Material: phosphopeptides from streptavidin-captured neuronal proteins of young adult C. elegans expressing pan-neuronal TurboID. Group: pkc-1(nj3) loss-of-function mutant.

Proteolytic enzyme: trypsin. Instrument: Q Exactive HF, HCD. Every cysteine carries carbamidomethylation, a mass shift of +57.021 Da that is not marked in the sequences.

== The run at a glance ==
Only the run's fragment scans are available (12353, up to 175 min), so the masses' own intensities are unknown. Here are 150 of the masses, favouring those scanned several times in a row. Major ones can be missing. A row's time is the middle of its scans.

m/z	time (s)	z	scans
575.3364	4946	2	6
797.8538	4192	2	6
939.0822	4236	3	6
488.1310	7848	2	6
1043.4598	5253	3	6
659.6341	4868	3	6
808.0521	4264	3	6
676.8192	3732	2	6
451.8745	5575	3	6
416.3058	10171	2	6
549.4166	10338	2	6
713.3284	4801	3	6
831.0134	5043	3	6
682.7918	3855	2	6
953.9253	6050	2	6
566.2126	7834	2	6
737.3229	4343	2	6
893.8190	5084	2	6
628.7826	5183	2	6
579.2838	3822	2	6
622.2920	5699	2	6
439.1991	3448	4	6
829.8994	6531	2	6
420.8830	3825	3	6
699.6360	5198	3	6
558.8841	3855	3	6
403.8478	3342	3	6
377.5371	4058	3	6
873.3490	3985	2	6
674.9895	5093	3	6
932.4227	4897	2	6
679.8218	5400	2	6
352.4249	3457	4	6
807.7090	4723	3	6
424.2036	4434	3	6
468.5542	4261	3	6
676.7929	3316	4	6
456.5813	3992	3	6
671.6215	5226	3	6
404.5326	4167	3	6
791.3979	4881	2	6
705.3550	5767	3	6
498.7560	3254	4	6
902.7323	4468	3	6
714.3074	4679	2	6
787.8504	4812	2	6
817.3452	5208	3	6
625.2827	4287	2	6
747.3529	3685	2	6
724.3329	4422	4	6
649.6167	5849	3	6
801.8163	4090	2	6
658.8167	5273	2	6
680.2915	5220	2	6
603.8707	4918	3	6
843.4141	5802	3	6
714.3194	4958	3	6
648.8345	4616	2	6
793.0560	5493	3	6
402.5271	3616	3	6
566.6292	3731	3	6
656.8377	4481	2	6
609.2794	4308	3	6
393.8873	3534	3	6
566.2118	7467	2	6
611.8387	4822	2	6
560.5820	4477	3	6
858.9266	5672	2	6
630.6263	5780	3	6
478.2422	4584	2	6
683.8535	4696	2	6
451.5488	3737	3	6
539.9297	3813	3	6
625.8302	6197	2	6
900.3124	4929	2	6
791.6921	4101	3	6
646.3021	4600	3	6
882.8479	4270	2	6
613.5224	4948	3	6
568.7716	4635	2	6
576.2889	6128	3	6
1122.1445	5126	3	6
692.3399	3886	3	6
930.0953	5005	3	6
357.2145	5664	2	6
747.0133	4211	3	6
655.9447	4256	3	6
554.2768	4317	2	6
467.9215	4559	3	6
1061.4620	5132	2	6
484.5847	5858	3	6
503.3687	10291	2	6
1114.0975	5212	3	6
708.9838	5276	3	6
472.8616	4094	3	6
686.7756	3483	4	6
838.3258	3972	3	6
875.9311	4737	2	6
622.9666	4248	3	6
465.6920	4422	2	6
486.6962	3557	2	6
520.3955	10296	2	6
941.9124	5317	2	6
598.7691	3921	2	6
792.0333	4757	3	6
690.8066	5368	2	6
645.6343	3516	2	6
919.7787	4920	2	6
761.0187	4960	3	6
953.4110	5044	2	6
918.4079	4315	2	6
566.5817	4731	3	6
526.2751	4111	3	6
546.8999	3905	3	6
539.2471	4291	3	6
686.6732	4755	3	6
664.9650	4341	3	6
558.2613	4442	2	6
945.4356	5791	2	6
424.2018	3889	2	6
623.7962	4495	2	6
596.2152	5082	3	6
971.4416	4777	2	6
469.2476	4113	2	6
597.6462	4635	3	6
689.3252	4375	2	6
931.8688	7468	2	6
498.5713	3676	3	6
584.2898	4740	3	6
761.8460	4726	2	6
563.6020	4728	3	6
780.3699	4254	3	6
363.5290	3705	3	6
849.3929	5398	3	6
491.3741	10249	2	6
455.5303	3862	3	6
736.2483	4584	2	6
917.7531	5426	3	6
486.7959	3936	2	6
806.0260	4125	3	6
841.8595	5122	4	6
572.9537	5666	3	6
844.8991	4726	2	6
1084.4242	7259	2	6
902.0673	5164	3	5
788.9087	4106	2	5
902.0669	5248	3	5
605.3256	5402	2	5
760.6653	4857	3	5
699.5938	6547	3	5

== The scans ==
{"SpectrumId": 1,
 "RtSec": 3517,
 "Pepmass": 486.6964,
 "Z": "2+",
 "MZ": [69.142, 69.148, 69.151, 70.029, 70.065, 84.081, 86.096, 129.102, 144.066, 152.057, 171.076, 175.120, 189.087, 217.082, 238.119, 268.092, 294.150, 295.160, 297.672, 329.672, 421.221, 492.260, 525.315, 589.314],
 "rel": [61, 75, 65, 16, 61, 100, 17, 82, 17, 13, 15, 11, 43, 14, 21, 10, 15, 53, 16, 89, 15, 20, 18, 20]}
Fragment assignments: {"175.120": "y1 +R", "421.221": "y3 +M[Oxidation]V", "492.260": "y4 +A", "589.314": "y5 +P", "295.160": "y5²⁺", "217.082": "b2 +DT", "238.119": "y4-NH3²⁺", "525.315": "y5-CH4SO", "329.672": "y6-H3PO4²⁺", "189.087": "a2", "70.065": "P immonium"}
ID: DTS[Phospho]PAM[Oxidation]VR
How sure: secure, 99%
From: Aggrecan core protein (CELE_T23E7.2, H2KZS2)

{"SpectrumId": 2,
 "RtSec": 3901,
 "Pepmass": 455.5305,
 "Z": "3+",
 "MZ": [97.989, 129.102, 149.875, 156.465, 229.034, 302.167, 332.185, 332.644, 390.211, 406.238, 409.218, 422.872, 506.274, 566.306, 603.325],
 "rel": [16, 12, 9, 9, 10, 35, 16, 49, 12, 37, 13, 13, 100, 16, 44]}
Fragment assignments: {"409.218": "y3 +FSR", "506.274": "y4 +P", "603.325": "y5 +P", "302.167": "y5²⁺", "332.644": "b5-H3PO4²⁺", "422.872": "precursor-H3PO4³⁺"}
ID: KRS[Phospho]ET[Phospho]PPFSR
How sure: probable, 90%
From: SAP domain-containing protein (acin-1, P91156)

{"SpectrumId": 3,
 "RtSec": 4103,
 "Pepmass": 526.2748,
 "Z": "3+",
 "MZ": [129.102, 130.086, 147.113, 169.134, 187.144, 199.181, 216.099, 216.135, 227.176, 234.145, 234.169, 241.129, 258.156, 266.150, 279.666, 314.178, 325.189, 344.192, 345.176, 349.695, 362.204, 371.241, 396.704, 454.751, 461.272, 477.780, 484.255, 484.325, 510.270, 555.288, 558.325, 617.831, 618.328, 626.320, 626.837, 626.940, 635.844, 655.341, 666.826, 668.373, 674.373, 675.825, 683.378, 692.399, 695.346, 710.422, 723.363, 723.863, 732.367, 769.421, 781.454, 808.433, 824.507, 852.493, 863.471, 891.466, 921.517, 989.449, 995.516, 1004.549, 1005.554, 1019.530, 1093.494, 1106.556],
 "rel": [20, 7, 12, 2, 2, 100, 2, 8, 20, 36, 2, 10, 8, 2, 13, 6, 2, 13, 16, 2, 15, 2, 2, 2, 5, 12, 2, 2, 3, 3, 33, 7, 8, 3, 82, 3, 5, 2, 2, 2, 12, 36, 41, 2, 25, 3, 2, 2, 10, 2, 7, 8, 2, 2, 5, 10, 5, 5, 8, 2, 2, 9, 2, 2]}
Fragment assignments: {"147.113": "y1 +K", "234.145": "y2 +S", "362.204": "y3 +Q", "461.272": "y4 +V", "558.325": "y5 +P", "279.666": "y5²⁺", "1093.494": "y10", "675.825": "y12²⁺ +TR", "732.367": "y13²⁺ +L", "227.176": "b2 +LL", "484.325": "b4 +TR", "710.422": "b6 +PE", "781.454": "b7 +A", "852.493": "b8 +A", "129.102": "y1-H2O", "130.086": "y1-NH3", "216.135": "y2-H2O", "344.192": "y3-H2O", "345.176": "y3-NH3", "314.178": "y6-H3PO4²⁺", "349.695": "y7-H3PO4²⁺", "769.421": "y8-H3PO4", "995.516": "y10-H3PO4", "626.837": "y12-H3PO4²⁺", "666.826": "y12-H2O²⁺", "683.378": "y13-H3PO4²⁺", "723.363": "y13-H2O²⁺", "921.517": "b9-H3PO4", "199.181": "a2", "216.099": "int QS", "258.156": "int TR", "325.189": "int PVQ", "371.241": "int LTR", "484.255": "int TRPE", "723.863": "y13-H2O²⁺+i"}
ID: LLTRPEAAS[Phospho]PVQSK
How sure: secure, 99%
From: CCR4-NOT transcription complex subunit let-711 (let-711, Q20937)

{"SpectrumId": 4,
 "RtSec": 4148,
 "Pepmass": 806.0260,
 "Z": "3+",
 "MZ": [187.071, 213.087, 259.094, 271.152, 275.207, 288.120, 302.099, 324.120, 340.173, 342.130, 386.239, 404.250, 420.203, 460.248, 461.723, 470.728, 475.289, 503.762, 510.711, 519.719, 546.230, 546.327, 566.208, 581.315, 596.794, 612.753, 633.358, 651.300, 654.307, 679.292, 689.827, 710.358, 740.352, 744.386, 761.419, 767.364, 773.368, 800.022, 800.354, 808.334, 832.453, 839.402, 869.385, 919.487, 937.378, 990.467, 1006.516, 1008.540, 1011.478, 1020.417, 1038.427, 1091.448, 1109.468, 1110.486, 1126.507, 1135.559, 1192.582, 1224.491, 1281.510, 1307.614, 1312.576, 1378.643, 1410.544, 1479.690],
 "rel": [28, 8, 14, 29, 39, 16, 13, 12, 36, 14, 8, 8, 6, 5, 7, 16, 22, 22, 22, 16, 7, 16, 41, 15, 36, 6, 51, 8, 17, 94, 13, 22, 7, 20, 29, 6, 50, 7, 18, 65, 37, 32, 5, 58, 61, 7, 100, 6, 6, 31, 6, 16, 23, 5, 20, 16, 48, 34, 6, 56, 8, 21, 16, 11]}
Fragment assignments: {"275.207": "y2 +KK", "404.250": "y3 +E", "475.289": "y4 +A", "546.327": "y5 +A", "633.358": "y6 +S", "761.419": "y7 +Q", "832.453": "y8 +A", "919.487": "y9 +S", "460.248": "y9²⁺", "1006.516": "y10 +S", "503.762": "y10²⁺", "1135.559": "y11 +E", "1192.582": "y12 +G", "596.794": "y12²⁺", "1307.614": "y13 +D", "654.307": "y13²⁺", "1378.643": "y14 +A", "689.827": "y14²⁺", "1479.690": "y15 +T", "740.352": "y15²⁺", "869.385": "y17²⁺ +EE", "271.152": "b2 +RN", "566.208": "b5 +S[Phospho]GA", "679.292": "b6 +I", "808.334": "b7 +E", "937.378": "b8 +E", "1038.427": "b9 +T", "519.719": "b9²⁺", "1109.468": "b10 +A", "1224.491": "b11 +D", "612.753": "b11²⁺", "1281.510": "b12 +G", "1410.544": "b13 +E", "386.239": "y3-H2O", "744.386": "y7-NH3", "340.173": "b3-H3PO4", "581.315": "b6-H3PO4", "710.358": "b7-H3PO4", "839.402": "b8-H3PO4", "420.203": "b8-H3PO4²⁺", "1020.417": "b9-H2O", "470.728": "b9-H3PO4²⁺", "510.711": "b9-H2O²⁺", "1011.478": "b10-H3PO4", "1091.448": "b10-H2O", "546.230": "b10-H2O²⁺", "1126.507": "b11-H3PO4", "1312.576": "b13-H3PO4", "651.300": "a6", "773.368": "precursor-H3PO4³⁺", "800.022": "precursor-H2O³⁺", "800.354": "precursor-NH3³⁺", "187.071": "int AD", "259.094": "int EE", "288.120": "int TAD", "302.099": "int DGE"}
ID: RNS[Phospho]GAIEETADGESSAQSAAEKK
How sure: secure, 99%
From: Protein unc-33 (unc-33, Q01630)

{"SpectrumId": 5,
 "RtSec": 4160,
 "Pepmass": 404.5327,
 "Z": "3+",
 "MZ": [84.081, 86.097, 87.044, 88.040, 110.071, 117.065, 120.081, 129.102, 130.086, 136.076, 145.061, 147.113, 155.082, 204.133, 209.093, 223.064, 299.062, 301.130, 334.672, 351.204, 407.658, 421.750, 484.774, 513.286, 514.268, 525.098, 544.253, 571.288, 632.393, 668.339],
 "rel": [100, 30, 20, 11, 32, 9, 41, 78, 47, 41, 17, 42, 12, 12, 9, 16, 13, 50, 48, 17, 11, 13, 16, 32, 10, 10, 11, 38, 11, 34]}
Fragment assignments: {"147.113": "y1 +K", "204.133": "y2 +G", "351.204": "y3 +F", "514.268": "y4 +Y", "571.288": "y5 +G", "668.339": "y6 +P", "334.672": "y6²⁺", "544.253": "b4", "129.102": "y1-H2O", "130.086": "y1-NH3", "88.040": "a1", "155.082": "int PG", "301.130": "int YH", "84.081": "K-NH3 immonium", "110.071": "H immonium", "120.081": "F immonium", "136.076": "Y immonium"}
ID: DKYHPGYFGK
How sure: secure, 99%
From: Large ribosomal subunit protein uL15 (rpl-27a, Q9BKU5)

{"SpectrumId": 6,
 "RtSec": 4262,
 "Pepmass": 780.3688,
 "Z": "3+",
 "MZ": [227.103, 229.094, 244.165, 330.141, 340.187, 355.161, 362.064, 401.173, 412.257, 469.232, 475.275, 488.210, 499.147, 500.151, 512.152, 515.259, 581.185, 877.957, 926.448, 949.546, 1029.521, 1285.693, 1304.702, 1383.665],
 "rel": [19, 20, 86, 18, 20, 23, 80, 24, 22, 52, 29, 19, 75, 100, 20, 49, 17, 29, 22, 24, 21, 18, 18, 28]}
Fragment assignments: {"244.165": "y2 +PK", "412.257": "y4 +PA", "1029.521": "y9", "515.259": "y9²⁺", "1383.665": "y13", "926.448": "y17²⁺", "488.210": "b5", "1285.693": "y13-H3PO4", "330.141": "int NNT", "340.187": "int PEL", "355.161": "int EPGA", "469.232": "int PELE"}
ID: SANNTPELEPGAEPPQKS[Phospho]PAPK
How sure: uncertain, 60%
From: Intersectin-1 (itsn-1, A0A0K3AS36), if the peptide is right

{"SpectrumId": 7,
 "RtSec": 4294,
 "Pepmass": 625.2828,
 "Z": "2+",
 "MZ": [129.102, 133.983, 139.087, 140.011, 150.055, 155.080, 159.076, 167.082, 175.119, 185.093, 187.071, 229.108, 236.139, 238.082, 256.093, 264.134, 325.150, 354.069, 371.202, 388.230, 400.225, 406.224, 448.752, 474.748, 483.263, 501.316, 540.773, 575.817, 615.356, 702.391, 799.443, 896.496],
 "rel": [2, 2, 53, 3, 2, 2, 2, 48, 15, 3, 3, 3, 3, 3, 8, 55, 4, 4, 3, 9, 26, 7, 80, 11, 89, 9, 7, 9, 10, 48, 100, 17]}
Fragment assignments: {"175.119": "y1 +R", "388.230": "y3 +NV", "501.316": "y4 +L", "615.356": "y5 +N", "702.391": "y6 +S", "799.443": "y7 +P", "400.225": "y7²⁺", "896.496": "y8 +P", "448.752": "y8²⁺", "187.071": "b2 +AD", "354.069": "b3 +S[Phospho]", "371.202": "y3-NH3", "483.263": "y9-H3PO4²⁺", "540.773": "y10-H3PO4²⁺", "256.093": "b3-H3PO4", "159.076": "a2", "167.082": "int PS-H2O", "185.093": "int PS"}
ID: ADS[Phospho]PPSNLNVR
How sure: secure, 99%
From: Phospholipase (pld-1, G5EDU3)

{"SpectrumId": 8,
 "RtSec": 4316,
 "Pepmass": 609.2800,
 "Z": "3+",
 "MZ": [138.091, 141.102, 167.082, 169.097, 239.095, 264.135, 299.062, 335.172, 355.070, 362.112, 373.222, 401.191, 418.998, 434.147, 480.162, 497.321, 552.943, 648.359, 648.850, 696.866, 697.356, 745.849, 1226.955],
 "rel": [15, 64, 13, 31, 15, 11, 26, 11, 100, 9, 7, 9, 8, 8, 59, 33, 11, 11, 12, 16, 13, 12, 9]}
Fragment assignments: {"497.321": "y4", "401.191": "y6²⁺ +HS[Phospho]", "697.356": "y12²⁺", "169.097": "b2 +AP", "648.359": "y12-H3PO4²⁺", "335.172": "b4-H3PO4", "141.102": "a2", "362.112": "int PPS[Phospho]"}
ID: APPS[Phospho]PPAPVMHS[Phospho]PPRK
How sure: probable, 90%
From: Uncharacterized protein T27F2.1 (T27F2.1, Q22836)

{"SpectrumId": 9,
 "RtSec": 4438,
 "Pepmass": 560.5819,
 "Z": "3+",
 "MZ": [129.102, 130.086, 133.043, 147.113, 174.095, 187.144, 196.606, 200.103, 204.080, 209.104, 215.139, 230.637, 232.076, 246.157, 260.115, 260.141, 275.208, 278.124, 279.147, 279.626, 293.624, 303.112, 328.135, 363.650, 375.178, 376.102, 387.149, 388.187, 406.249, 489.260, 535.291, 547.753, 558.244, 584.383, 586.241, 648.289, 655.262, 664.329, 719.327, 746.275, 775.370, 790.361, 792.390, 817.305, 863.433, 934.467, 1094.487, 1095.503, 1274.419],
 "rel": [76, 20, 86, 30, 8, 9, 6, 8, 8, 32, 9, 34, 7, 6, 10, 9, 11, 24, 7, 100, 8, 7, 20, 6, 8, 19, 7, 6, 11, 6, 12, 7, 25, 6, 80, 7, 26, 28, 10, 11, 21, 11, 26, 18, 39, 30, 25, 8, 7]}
Fragment assignments: {"147.113": "y1 +K", "275.208": "y2 +K", "406.249": "y3 +M", "535.291": "y4 +E", "664.329": "y5 +E", "792.390": "y6 +Q", "863.433": "y7 +A", "934.467": "y8 +A", "1094.487": "y9 +C", "547.753": "y9²⁺", "209.104": "b2 +HA", "376.102": "b3 +S[Phospho]", "586.241": "b5 +PI", "293.624": "b5²⁺", "746.275": "b6 +C", "817.305": "b7 +A", "129.102": "y1-H2O", "130.086": "y1-NH3", "775.370": "y6-NH3", "388.187": "y6-NH3²⁺", "278.124": "b3-H3PO4", "375.178": "b4-H3PO4", "648.289": "b6-H3PO4", "719.327": "b7-H3PO4", "790.361": "b8-H3PO4", "558.244": "a5", "200.103": "int AQ", "204.080": "int CA-CO", "232.076": "int CA", "260.141": "int MK", "303.112": "int CAA", "387.149": "int QEE", "133.043": "C(cam) immonium"}
ID: HAS[Phospho]PICAAQEEMKK
How sure: secure, 99%
From: Histone deacetylase (hda-3, G5ECH0)

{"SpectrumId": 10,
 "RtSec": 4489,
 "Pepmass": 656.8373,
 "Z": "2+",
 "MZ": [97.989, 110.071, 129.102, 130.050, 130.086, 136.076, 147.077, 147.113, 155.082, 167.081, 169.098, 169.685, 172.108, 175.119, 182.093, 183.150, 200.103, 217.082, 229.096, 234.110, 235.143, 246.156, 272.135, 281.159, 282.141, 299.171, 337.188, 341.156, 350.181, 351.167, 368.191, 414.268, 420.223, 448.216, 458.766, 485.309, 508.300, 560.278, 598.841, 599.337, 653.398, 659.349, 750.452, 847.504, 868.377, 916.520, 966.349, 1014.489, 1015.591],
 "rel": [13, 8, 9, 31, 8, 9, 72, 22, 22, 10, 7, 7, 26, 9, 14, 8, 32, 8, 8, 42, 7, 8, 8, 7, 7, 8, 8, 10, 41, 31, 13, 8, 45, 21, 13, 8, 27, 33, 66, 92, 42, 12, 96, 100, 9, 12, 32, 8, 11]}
Fragment assignments: {"147.113": "y1 +K", "414.268": "y4 +GPI", "485.309": "y5 +A", "653.398": "y7 +PA", "750.452": "y8 +P", "847.504": "y9 +P", "200.103": "b2 +QA", "299.171": "b3 +V", "129.102": "y1-H2O", "130.086": "y1-NH3", "916.520": "y10-H3PO4", "458.766": "y10-H3PO4²⁺", "1015.591": "y11-H3PO4", "508.300": "y11-H3PO4²⁺", "182.093": "b2-H2O", "281.159": "b3-H2O", "282.141": "b3-NH3", "368.191": "b4-H3PO4", "659.349": "b7-H3PO4", "172.108": "a2", "155.082": "int GP", "169.098": "int PA", "337.188": "int PPAA"}
ID: QAVS[Phospho]PPPAAGPIK
How sure: secure, 99%
From: CUE domain-containing protein (CELE_Y71F9AL.9, Q9N4I3)

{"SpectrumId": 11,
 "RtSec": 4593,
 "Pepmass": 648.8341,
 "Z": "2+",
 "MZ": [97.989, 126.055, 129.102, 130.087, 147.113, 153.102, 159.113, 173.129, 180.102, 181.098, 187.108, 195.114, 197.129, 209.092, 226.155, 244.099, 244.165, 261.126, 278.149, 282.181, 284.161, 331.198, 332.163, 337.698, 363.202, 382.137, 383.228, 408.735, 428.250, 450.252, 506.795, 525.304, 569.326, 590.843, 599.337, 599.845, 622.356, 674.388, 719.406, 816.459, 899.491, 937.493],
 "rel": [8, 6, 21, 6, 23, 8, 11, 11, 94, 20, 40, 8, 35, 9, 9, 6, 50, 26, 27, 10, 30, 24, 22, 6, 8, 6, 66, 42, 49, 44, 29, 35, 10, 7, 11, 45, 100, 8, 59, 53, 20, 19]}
Fragment assignments: {"147.113": "y1 +K", "331.198": "y3 +PS", "428.250": "y4 +P", "525.304": "y5 +P", "622.356": "y6 +P", "719.406": "y7 +P", "816.459": "y8 +P", "408.735": "y8²⁺", "187.108": "b2 +VS", "129.102": "y1-H2O", "130.087": "y1-NH3", "899.491": "y9-H3PO4", "450.252": "y9-H3PO4²⁺", "506.795": "y10-H3PO4²⁺", "282.181": "b3-H2O", "383.228": "b4-H3PO4", "674.388": "b7-H3PO4", "159.113": "a2", "599.845": "precursor-H3PO4²⁺", "195.114": "int PP", "382.137": "int SLT[Phospho]"}
ID: VSLT[Phospho]PPPPPPSK
How sure: secure, 98%
From: Protein clarinet (cla-1, W6RTA4)

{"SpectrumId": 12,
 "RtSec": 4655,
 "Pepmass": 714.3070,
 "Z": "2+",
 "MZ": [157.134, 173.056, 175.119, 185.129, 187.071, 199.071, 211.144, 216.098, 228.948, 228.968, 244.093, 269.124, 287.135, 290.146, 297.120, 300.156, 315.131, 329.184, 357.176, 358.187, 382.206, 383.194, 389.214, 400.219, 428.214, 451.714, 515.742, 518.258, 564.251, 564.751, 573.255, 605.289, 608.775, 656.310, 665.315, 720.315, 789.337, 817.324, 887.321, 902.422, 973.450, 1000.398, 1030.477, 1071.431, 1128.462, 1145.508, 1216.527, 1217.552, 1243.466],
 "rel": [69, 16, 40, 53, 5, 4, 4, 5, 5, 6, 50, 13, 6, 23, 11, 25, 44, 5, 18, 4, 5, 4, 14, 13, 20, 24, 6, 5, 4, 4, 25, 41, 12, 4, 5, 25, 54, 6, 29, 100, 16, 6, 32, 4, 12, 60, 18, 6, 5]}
Fragment assignments: {"175.119": "y1 +R", "290.146": "y2 +D", "389.214": "y3 +V", "518.258": "y4 +E", "605.289": "y5 +S", "720.315": "y6 +D", "887.321": "y7 +S[Phospho]", "1000.398": "y8 +L", "1071.431": "y9 +A", "1128.462": "y10 +G", "185.129": "b2 +IA", "300.156": "b3 +D", "357.176": "b4 +G", "428.214": "b5 +A", "789.337": "y7-H3PO4", "902.422": "y8-H3PO4", "451.714": "y8-H3PO4²⁺", "973.450": "y9-H3PO4", "1030.477": "y10-H3PO4", "515.742": "y10-H3PO4²⁺", "1145.508": "y11-H3PO4", "573.255": "y11-H3PO4²⁺", "608.775": "y12-H3PO4²⁺", "157.134": "a2", "329.184": "a4", "400.219": "a5", "665.315": "precursor-H3PO4²⁺", "173.056": "int DG", "187.071": "int AD", "244.093": "int ADG", "315.131": "int ADGA"}
ID: IADGALS[Phospho]DSEVDR
How sure: secure, 99%
From: LNS2/PITP domain-containing protein (lpin-1, Q9XXT5)

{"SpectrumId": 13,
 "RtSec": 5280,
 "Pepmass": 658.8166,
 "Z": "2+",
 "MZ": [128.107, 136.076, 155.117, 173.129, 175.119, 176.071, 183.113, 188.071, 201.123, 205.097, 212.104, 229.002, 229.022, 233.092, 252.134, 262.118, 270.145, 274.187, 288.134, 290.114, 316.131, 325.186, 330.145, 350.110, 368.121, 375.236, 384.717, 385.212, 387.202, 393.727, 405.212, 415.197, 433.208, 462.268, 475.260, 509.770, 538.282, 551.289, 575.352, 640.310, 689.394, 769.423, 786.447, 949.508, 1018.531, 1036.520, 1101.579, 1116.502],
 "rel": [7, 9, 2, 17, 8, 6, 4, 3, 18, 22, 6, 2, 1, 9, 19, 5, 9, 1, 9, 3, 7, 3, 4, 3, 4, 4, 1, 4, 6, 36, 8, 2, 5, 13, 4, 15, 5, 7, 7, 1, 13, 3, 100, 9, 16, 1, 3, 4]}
Fragment assignments: {"175.119": "y1 +R", "274.187": "y2 +V", "375.236": "y3 +T", "462.268": "y4 +S", "575.352": "y5 +L", "689.394": "y6 +N", "786.447": "y7 +P", "393.727": "y7²⁺", "949.508": "y8 +Y", "475.260": "y8²⁺", "1116.502": "y9 +S[Phospho]", "201.123": "b2 +VT", "368.121": "b3 +S[Phospho]", "769.423": "y7-NH3", "384.717": "y7-H2O²⁺", "385.212": "y7-NH3²⁺", "1018.531": "y9-H3PO4", "509.770": "y9-H3PO4²⁺", "183.113": "b2-H2O", "270.145": "b3-H3PO4", "350.110": "b3-H2O", "433.208": "b4-H3PO4", "173.129": "a2", "212.104": "int PN", "325.186": "int PNL", "136.076": "Y immonium"}
ID: VTS[Phospho]YPNLSTVR
How sure: secure, 99%
From: Uncharacterized protein (tag-18, Q22508)

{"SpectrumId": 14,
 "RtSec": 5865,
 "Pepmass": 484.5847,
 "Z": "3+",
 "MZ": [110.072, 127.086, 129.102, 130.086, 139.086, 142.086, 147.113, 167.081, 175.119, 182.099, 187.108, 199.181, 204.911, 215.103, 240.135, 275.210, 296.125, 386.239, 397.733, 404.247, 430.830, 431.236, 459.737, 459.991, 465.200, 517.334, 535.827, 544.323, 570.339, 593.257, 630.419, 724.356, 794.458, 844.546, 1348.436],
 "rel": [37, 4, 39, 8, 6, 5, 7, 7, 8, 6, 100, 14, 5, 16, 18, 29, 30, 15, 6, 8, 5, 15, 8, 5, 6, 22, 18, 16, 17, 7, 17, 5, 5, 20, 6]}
Fragment assignments: {"147.113": "y1 +K", "275.210": "y2 +K", "404.247": "y3 +E", "517.334": "y4 +I", "630.419": "y5 +L", "844.546": "y7 +TL", "535.827": "y9²⁺ +PE", "215.103": "b2 +DV", "129.102": "y1-H2O", "130.086": "y1-NH3", "386.239": "y3-H2O", "570.339": "y10-H3PO4²⁺", "724.356": "b7-H3PO4", "187.108": "a2"}
ID: DVS[Phospho]PETLLIEKK
How sure: secure, 99%
From: Myb_DNA-bind_5 domain-containing protein (CELE_K08E7.6, Q21345)

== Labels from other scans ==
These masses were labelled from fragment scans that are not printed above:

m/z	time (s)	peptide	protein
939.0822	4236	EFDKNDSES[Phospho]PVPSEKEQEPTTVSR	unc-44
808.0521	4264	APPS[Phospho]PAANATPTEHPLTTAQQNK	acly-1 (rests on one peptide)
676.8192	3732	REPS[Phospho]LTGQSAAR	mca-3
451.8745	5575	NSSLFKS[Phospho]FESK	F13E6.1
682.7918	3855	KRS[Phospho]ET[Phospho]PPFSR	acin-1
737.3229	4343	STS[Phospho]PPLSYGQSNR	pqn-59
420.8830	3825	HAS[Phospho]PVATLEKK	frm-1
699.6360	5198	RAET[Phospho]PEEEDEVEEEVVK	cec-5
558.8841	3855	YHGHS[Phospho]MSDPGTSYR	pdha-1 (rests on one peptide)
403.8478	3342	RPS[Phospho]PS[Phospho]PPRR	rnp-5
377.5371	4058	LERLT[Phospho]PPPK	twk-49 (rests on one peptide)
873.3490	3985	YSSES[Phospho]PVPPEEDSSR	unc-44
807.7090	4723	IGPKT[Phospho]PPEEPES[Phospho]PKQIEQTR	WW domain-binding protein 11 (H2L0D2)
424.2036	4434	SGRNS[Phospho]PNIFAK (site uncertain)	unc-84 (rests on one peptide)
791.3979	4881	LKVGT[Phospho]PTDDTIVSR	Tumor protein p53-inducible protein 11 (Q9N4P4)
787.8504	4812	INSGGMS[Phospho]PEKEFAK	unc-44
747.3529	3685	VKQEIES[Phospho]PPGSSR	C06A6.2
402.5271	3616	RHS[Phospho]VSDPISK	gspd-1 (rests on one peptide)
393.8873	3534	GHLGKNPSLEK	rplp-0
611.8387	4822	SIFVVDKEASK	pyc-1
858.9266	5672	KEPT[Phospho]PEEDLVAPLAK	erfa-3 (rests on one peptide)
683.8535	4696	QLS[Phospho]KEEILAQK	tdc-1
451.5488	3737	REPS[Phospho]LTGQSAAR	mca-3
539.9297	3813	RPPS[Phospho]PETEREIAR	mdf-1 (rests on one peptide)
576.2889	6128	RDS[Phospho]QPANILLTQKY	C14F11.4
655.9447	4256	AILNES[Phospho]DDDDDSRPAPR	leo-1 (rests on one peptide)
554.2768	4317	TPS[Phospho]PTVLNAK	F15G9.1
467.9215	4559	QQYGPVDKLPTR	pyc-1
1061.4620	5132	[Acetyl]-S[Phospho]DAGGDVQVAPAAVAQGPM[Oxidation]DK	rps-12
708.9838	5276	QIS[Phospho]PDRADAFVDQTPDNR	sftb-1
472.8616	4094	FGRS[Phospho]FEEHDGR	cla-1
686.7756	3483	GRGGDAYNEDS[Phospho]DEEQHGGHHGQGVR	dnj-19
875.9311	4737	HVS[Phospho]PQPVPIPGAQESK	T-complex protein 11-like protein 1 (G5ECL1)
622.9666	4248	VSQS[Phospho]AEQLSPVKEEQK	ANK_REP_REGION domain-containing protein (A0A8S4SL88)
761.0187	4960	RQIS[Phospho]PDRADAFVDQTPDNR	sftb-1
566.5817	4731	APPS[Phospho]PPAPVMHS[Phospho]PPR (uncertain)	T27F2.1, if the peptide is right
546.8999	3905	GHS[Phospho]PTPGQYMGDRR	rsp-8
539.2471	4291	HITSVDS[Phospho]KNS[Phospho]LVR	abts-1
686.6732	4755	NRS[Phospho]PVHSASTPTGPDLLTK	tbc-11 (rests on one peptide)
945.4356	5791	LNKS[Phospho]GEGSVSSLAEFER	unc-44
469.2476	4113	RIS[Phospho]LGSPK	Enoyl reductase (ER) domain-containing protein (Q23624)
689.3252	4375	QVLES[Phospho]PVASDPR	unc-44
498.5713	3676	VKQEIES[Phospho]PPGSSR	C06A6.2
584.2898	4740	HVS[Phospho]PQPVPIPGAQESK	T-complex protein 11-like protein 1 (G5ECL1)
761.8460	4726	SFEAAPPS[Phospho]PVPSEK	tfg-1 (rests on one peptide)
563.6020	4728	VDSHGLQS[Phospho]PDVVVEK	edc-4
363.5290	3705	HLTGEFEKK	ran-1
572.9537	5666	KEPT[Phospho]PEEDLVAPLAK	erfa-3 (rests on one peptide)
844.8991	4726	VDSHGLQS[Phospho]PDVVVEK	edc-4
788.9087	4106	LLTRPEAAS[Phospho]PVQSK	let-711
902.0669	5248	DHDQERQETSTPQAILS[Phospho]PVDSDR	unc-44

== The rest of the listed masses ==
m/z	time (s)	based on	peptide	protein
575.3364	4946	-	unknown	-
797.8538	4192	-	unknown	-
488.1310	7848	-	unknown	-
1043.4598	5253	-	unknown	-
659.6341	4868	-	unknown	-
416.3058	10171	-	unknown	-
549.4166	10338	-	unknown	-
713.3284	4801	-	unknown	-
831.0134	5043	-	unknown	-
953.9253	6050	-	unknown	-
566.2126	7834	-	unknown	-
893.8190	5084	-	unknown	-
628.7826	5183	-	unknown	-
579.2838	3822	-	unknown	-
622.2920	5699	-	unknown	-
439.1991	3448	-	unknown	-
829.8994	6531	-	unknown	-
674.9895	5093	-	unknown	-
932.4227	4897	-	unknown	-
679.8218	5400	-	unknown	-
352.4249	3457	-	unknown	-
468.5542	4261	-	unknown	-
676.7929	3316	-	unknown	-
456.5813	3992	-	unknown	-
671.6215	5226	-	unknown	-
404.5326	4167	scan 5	DKYHPGYFGK	rpl-27a
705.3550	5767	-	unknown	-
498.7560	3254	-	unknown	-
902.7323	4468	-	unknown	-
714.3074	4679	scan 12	IADGALS[Phospho]DSEVDR	lpin-1
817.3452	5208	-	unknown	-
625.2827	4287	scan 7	ADS[Phospho]PPSNLNVR	pld-1
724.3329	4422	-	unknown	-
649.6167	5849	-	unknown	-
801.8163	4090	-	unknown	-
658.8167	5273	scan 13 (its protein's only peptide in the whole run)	VTS[Phospho]YPNLSTVR	tag-18 (rests on one peptide)
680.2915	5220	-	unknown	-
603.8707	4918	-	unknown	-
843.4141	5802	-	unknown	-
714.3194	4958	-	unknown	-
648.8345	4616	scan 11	VSLT[Phospho]PPPPPPSK	cla-1
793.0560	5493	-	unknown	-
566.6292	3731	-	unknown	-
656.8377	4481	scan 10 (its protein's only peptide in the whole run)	QAVS[Phospho]PPPAAGPIK	CUE domain-containing protein (Q9N4I3) (rests on one peptide)
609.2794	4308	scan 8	APPS[Phospho]PPAPVMHS[Phospho]PPRK	T27F2.1
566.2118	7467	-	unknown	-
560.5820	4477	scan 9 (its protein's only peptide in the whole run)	HAS[Phospho]PICAAQEEMKK	hda-3 (rests on one peptide)
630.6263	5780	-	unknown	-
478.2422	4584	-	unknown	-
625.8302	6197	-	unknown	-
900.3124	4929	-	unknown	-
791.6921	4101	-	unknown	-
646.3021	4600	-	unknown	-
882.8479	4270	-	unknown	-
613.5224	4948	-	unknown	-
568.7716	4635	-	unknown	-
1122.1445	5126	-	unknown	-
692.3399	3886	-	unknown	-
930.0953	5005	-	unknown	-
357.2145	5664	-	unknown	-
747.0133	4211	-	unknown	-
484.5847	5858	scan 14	DVS[Phospho]PETLLIEKK	Myb_DNA-bind_5 domain-containing protein (Q21345)
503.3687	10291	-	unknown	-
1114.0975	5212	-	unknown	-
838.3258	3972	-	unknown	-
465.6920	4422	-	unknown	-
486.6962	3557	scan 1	DTS[Phospho]PAM[Oxidation]VR	Aggrecan core protein (H2KZS2)
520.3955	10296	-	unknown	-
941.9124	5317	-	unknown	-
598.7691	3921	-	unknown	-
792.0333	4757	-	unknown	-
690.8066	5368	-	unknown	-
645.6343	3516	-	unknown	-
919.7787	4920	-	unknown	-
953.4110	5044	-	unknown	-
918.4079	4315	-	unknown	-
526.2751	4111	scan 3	LLTRPEAAS[Phospho]PVQSK	let-711
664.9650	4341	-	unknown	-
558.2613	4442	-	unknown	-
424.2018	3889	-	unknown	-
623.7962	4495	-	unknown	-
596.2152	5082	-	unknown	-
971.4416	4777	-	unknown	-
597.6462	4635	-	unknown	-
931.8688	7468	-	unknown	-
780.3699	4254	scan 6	SANNTPELEPGAEPPQKS[Phospho]PAPK (uncertain)	itsn-1, if the peptide is right
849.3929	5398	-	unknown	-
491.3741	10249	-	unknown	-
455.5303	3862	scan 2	KRS[Phospho]ET[Phospho]PPFSR	acin-1
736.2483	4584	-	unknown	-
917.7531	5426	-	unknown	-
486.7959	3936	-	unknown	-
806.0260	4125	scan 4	RNS[Phospho]GAIEETADGESSAQSAAEKK	unc-33
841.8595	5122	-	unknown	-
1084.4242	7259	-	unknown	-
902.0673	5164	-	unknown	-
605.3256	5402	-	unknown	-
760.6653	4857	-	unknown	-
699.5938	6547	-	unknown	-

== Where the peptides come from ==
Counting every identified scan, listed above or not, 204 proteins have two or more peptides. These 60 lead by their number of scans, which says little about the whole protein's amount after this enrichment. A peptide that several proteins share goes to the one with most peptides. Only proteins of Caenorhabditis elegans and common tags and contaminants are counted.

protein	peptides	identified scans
AO13 ankyrin (unc-44, Q17343)	54	292
Streptavidin (P22629, Streptomyces avidinii), a common contaminant	2	84
Propionyl-CoA carboxylase alpha chain, mitochondrial (pcca-1, Q19842)	12	80
Pyruvate carboxylase 1 (pyc-1, O17732)	5	34
Intersectin-1 (itsn-1, A0A0K3AS36)	6	30
DNA topoisomerase 2 top-2 (top-2, Q23670)	5	27
High mobility group protein hmg-12 (hmg-12, G5EDQ2)	11	26
Moesin/ezrin/radixin homolog 1 (frm-1, G5EEG8)	8	26
Protein clarinet (cla-1, W6RTA4)	10	24
Calcineurin-interacting protein 2 (cnp-2, Q9U2D6)	7	23
AIP3 domain-containing protein (C14F11.4, B3WFT8)	6	23
SAP domain-containing protein (acin-1, P91156)	3	22
Chromo domain-containing protein (cec-5, Q19973)	8	21
Methylcrotonoyl-CoA carboxylase subunit alpha, mitochondrial (mccc-1, O45430)	6	21
Small ribosomal subunit protein eS12 (rps-12, P49196)	2	21
Kinesin-like protein unc-104 (unc-104, P23678)	5	19
Protein unc-33 (unc-33, Q01630)	3	19
T-complex protein 11-like protein 1 (CELE_M05D6.2, G5ECL1)	3	19
FHA domain-containing protein (edc-4, A0A8S4QCB9)	2	19
MADF domain-containing protein (C06A6.2, H2KYH8)	2	19
Plant Late Embryo Abundant (LEA) related (lea-1, H2FLL1)	4	18
Putative stoned B-like protein (unc-41, P90761)	3	18
RRM domain-containing protein (rsp-8, Q9XTZ2)	3	18
Splicing factor 3B subunit 1 domain-containing protein (sftb-1, G5EEQ8)	2	18
Uncharacterized protein F15G9.1 (F15G9.1, Q10033)	4	17
Protein lin-10 (lin-10, O17583)	5	16
Anion exchange protein (abts-1, B3WFV9)	3	16
GBD/FH3 domain-containing protein (frl-1, A0A7R9SVK3)	2	16
Serine-rich adhesin for platelets (CELE_H11E01.3, A0A5E4LZG5)	7	15
JNK-interacting protein (unc-16, P34609)	3	15
Expressed conserved protein (CELE_M01H9.3, H2L0G8)	3	15
Intermediate Filament Organize (ifo-1, Q20330)	7	14
Aggrecan core protein (CELE_T23E7.2, H2KZS2)	6	14
Hyaluronan/mRNA-binding protein domain-containing protein (vig-1, H2KYR1)	5	14
RIIa domain-containing protein (CELE_F39H12.3, Q20199)	4	14
Prion-like (glutamine/asparagine-rich) domain bearing protein pqn-59 (pqn-59, O61708)	2	14
CBF1-interacting co-repressor CIR N-terminal domain-containing protein (cir-1, G5EBE3)	6	13
Ras GTPase-activating protein-binding protein gtbp-1 (gtbp-1, Q21351)	4	13
PH domain-containing protein (CELE_F22G12.5, A0A0K3AR51)	4	13
Dynein heavy chain 1, axonemal (CELE_Y77E11A.7, U4PEX3)	4	13
Uncharacterized protein F13E6.1 (F13E6.1, P55326)	3	13
AMP deaminase (ampd-1, A0A2C9C377)	2	13
Calcium-transporting ATPase (mca-3, Q95XP6)	2	13
Oxidation resistance protein 1 (lmd-3, H2L003)	7	12
Striatin N-terminal domain-containing protein (cash-1, G5EE12)	6	12
Protein kinase C-like 2 (pkc-2, P90980)	2	12
Protein cab-1 (cab-1, Q93249)	2	12
RAVE complex protein Rav1 C-terminal domain-containing protein (rbc-1, A0A4V0IKJ4)	3	11
SAX-2 (sax-2, Q5UBX5)	3	11
Rab5 GDP/GTP exchange factor (rabx-5, A0A486WY48)	3	11
Uncharacterized protein T27F2.1 (T27F2.1, Q22836)	2	11
Nucleolar protein 16 (CELE_F49E2.5, A0A4V0IKJ7)	2	11
HMG (hmg-11, G5EEL9)	4	10
Zygote defective protein 9 (zyg-9, G5EEM5)	3	10
Phospholipase (pld-1, G5EDU3)	3	10
Lethal giant larvae homologue 2 domain-containing protein (tom-1, A0A0K3ATN9)	3	10
Myb_DNA-bind_5 domain-containing protein (CELE_K08E7.6, Q21345)	2	10
Uncharacterized protein (CELE_W05B5.1, F5GUG7)	2	10
SNU (Yeast Small NUclear ribonucleoprotein associated) homolog (snu-66, O01524)	5	9
Nucleolin homolog 1 (nucl-1, O45181)	4	9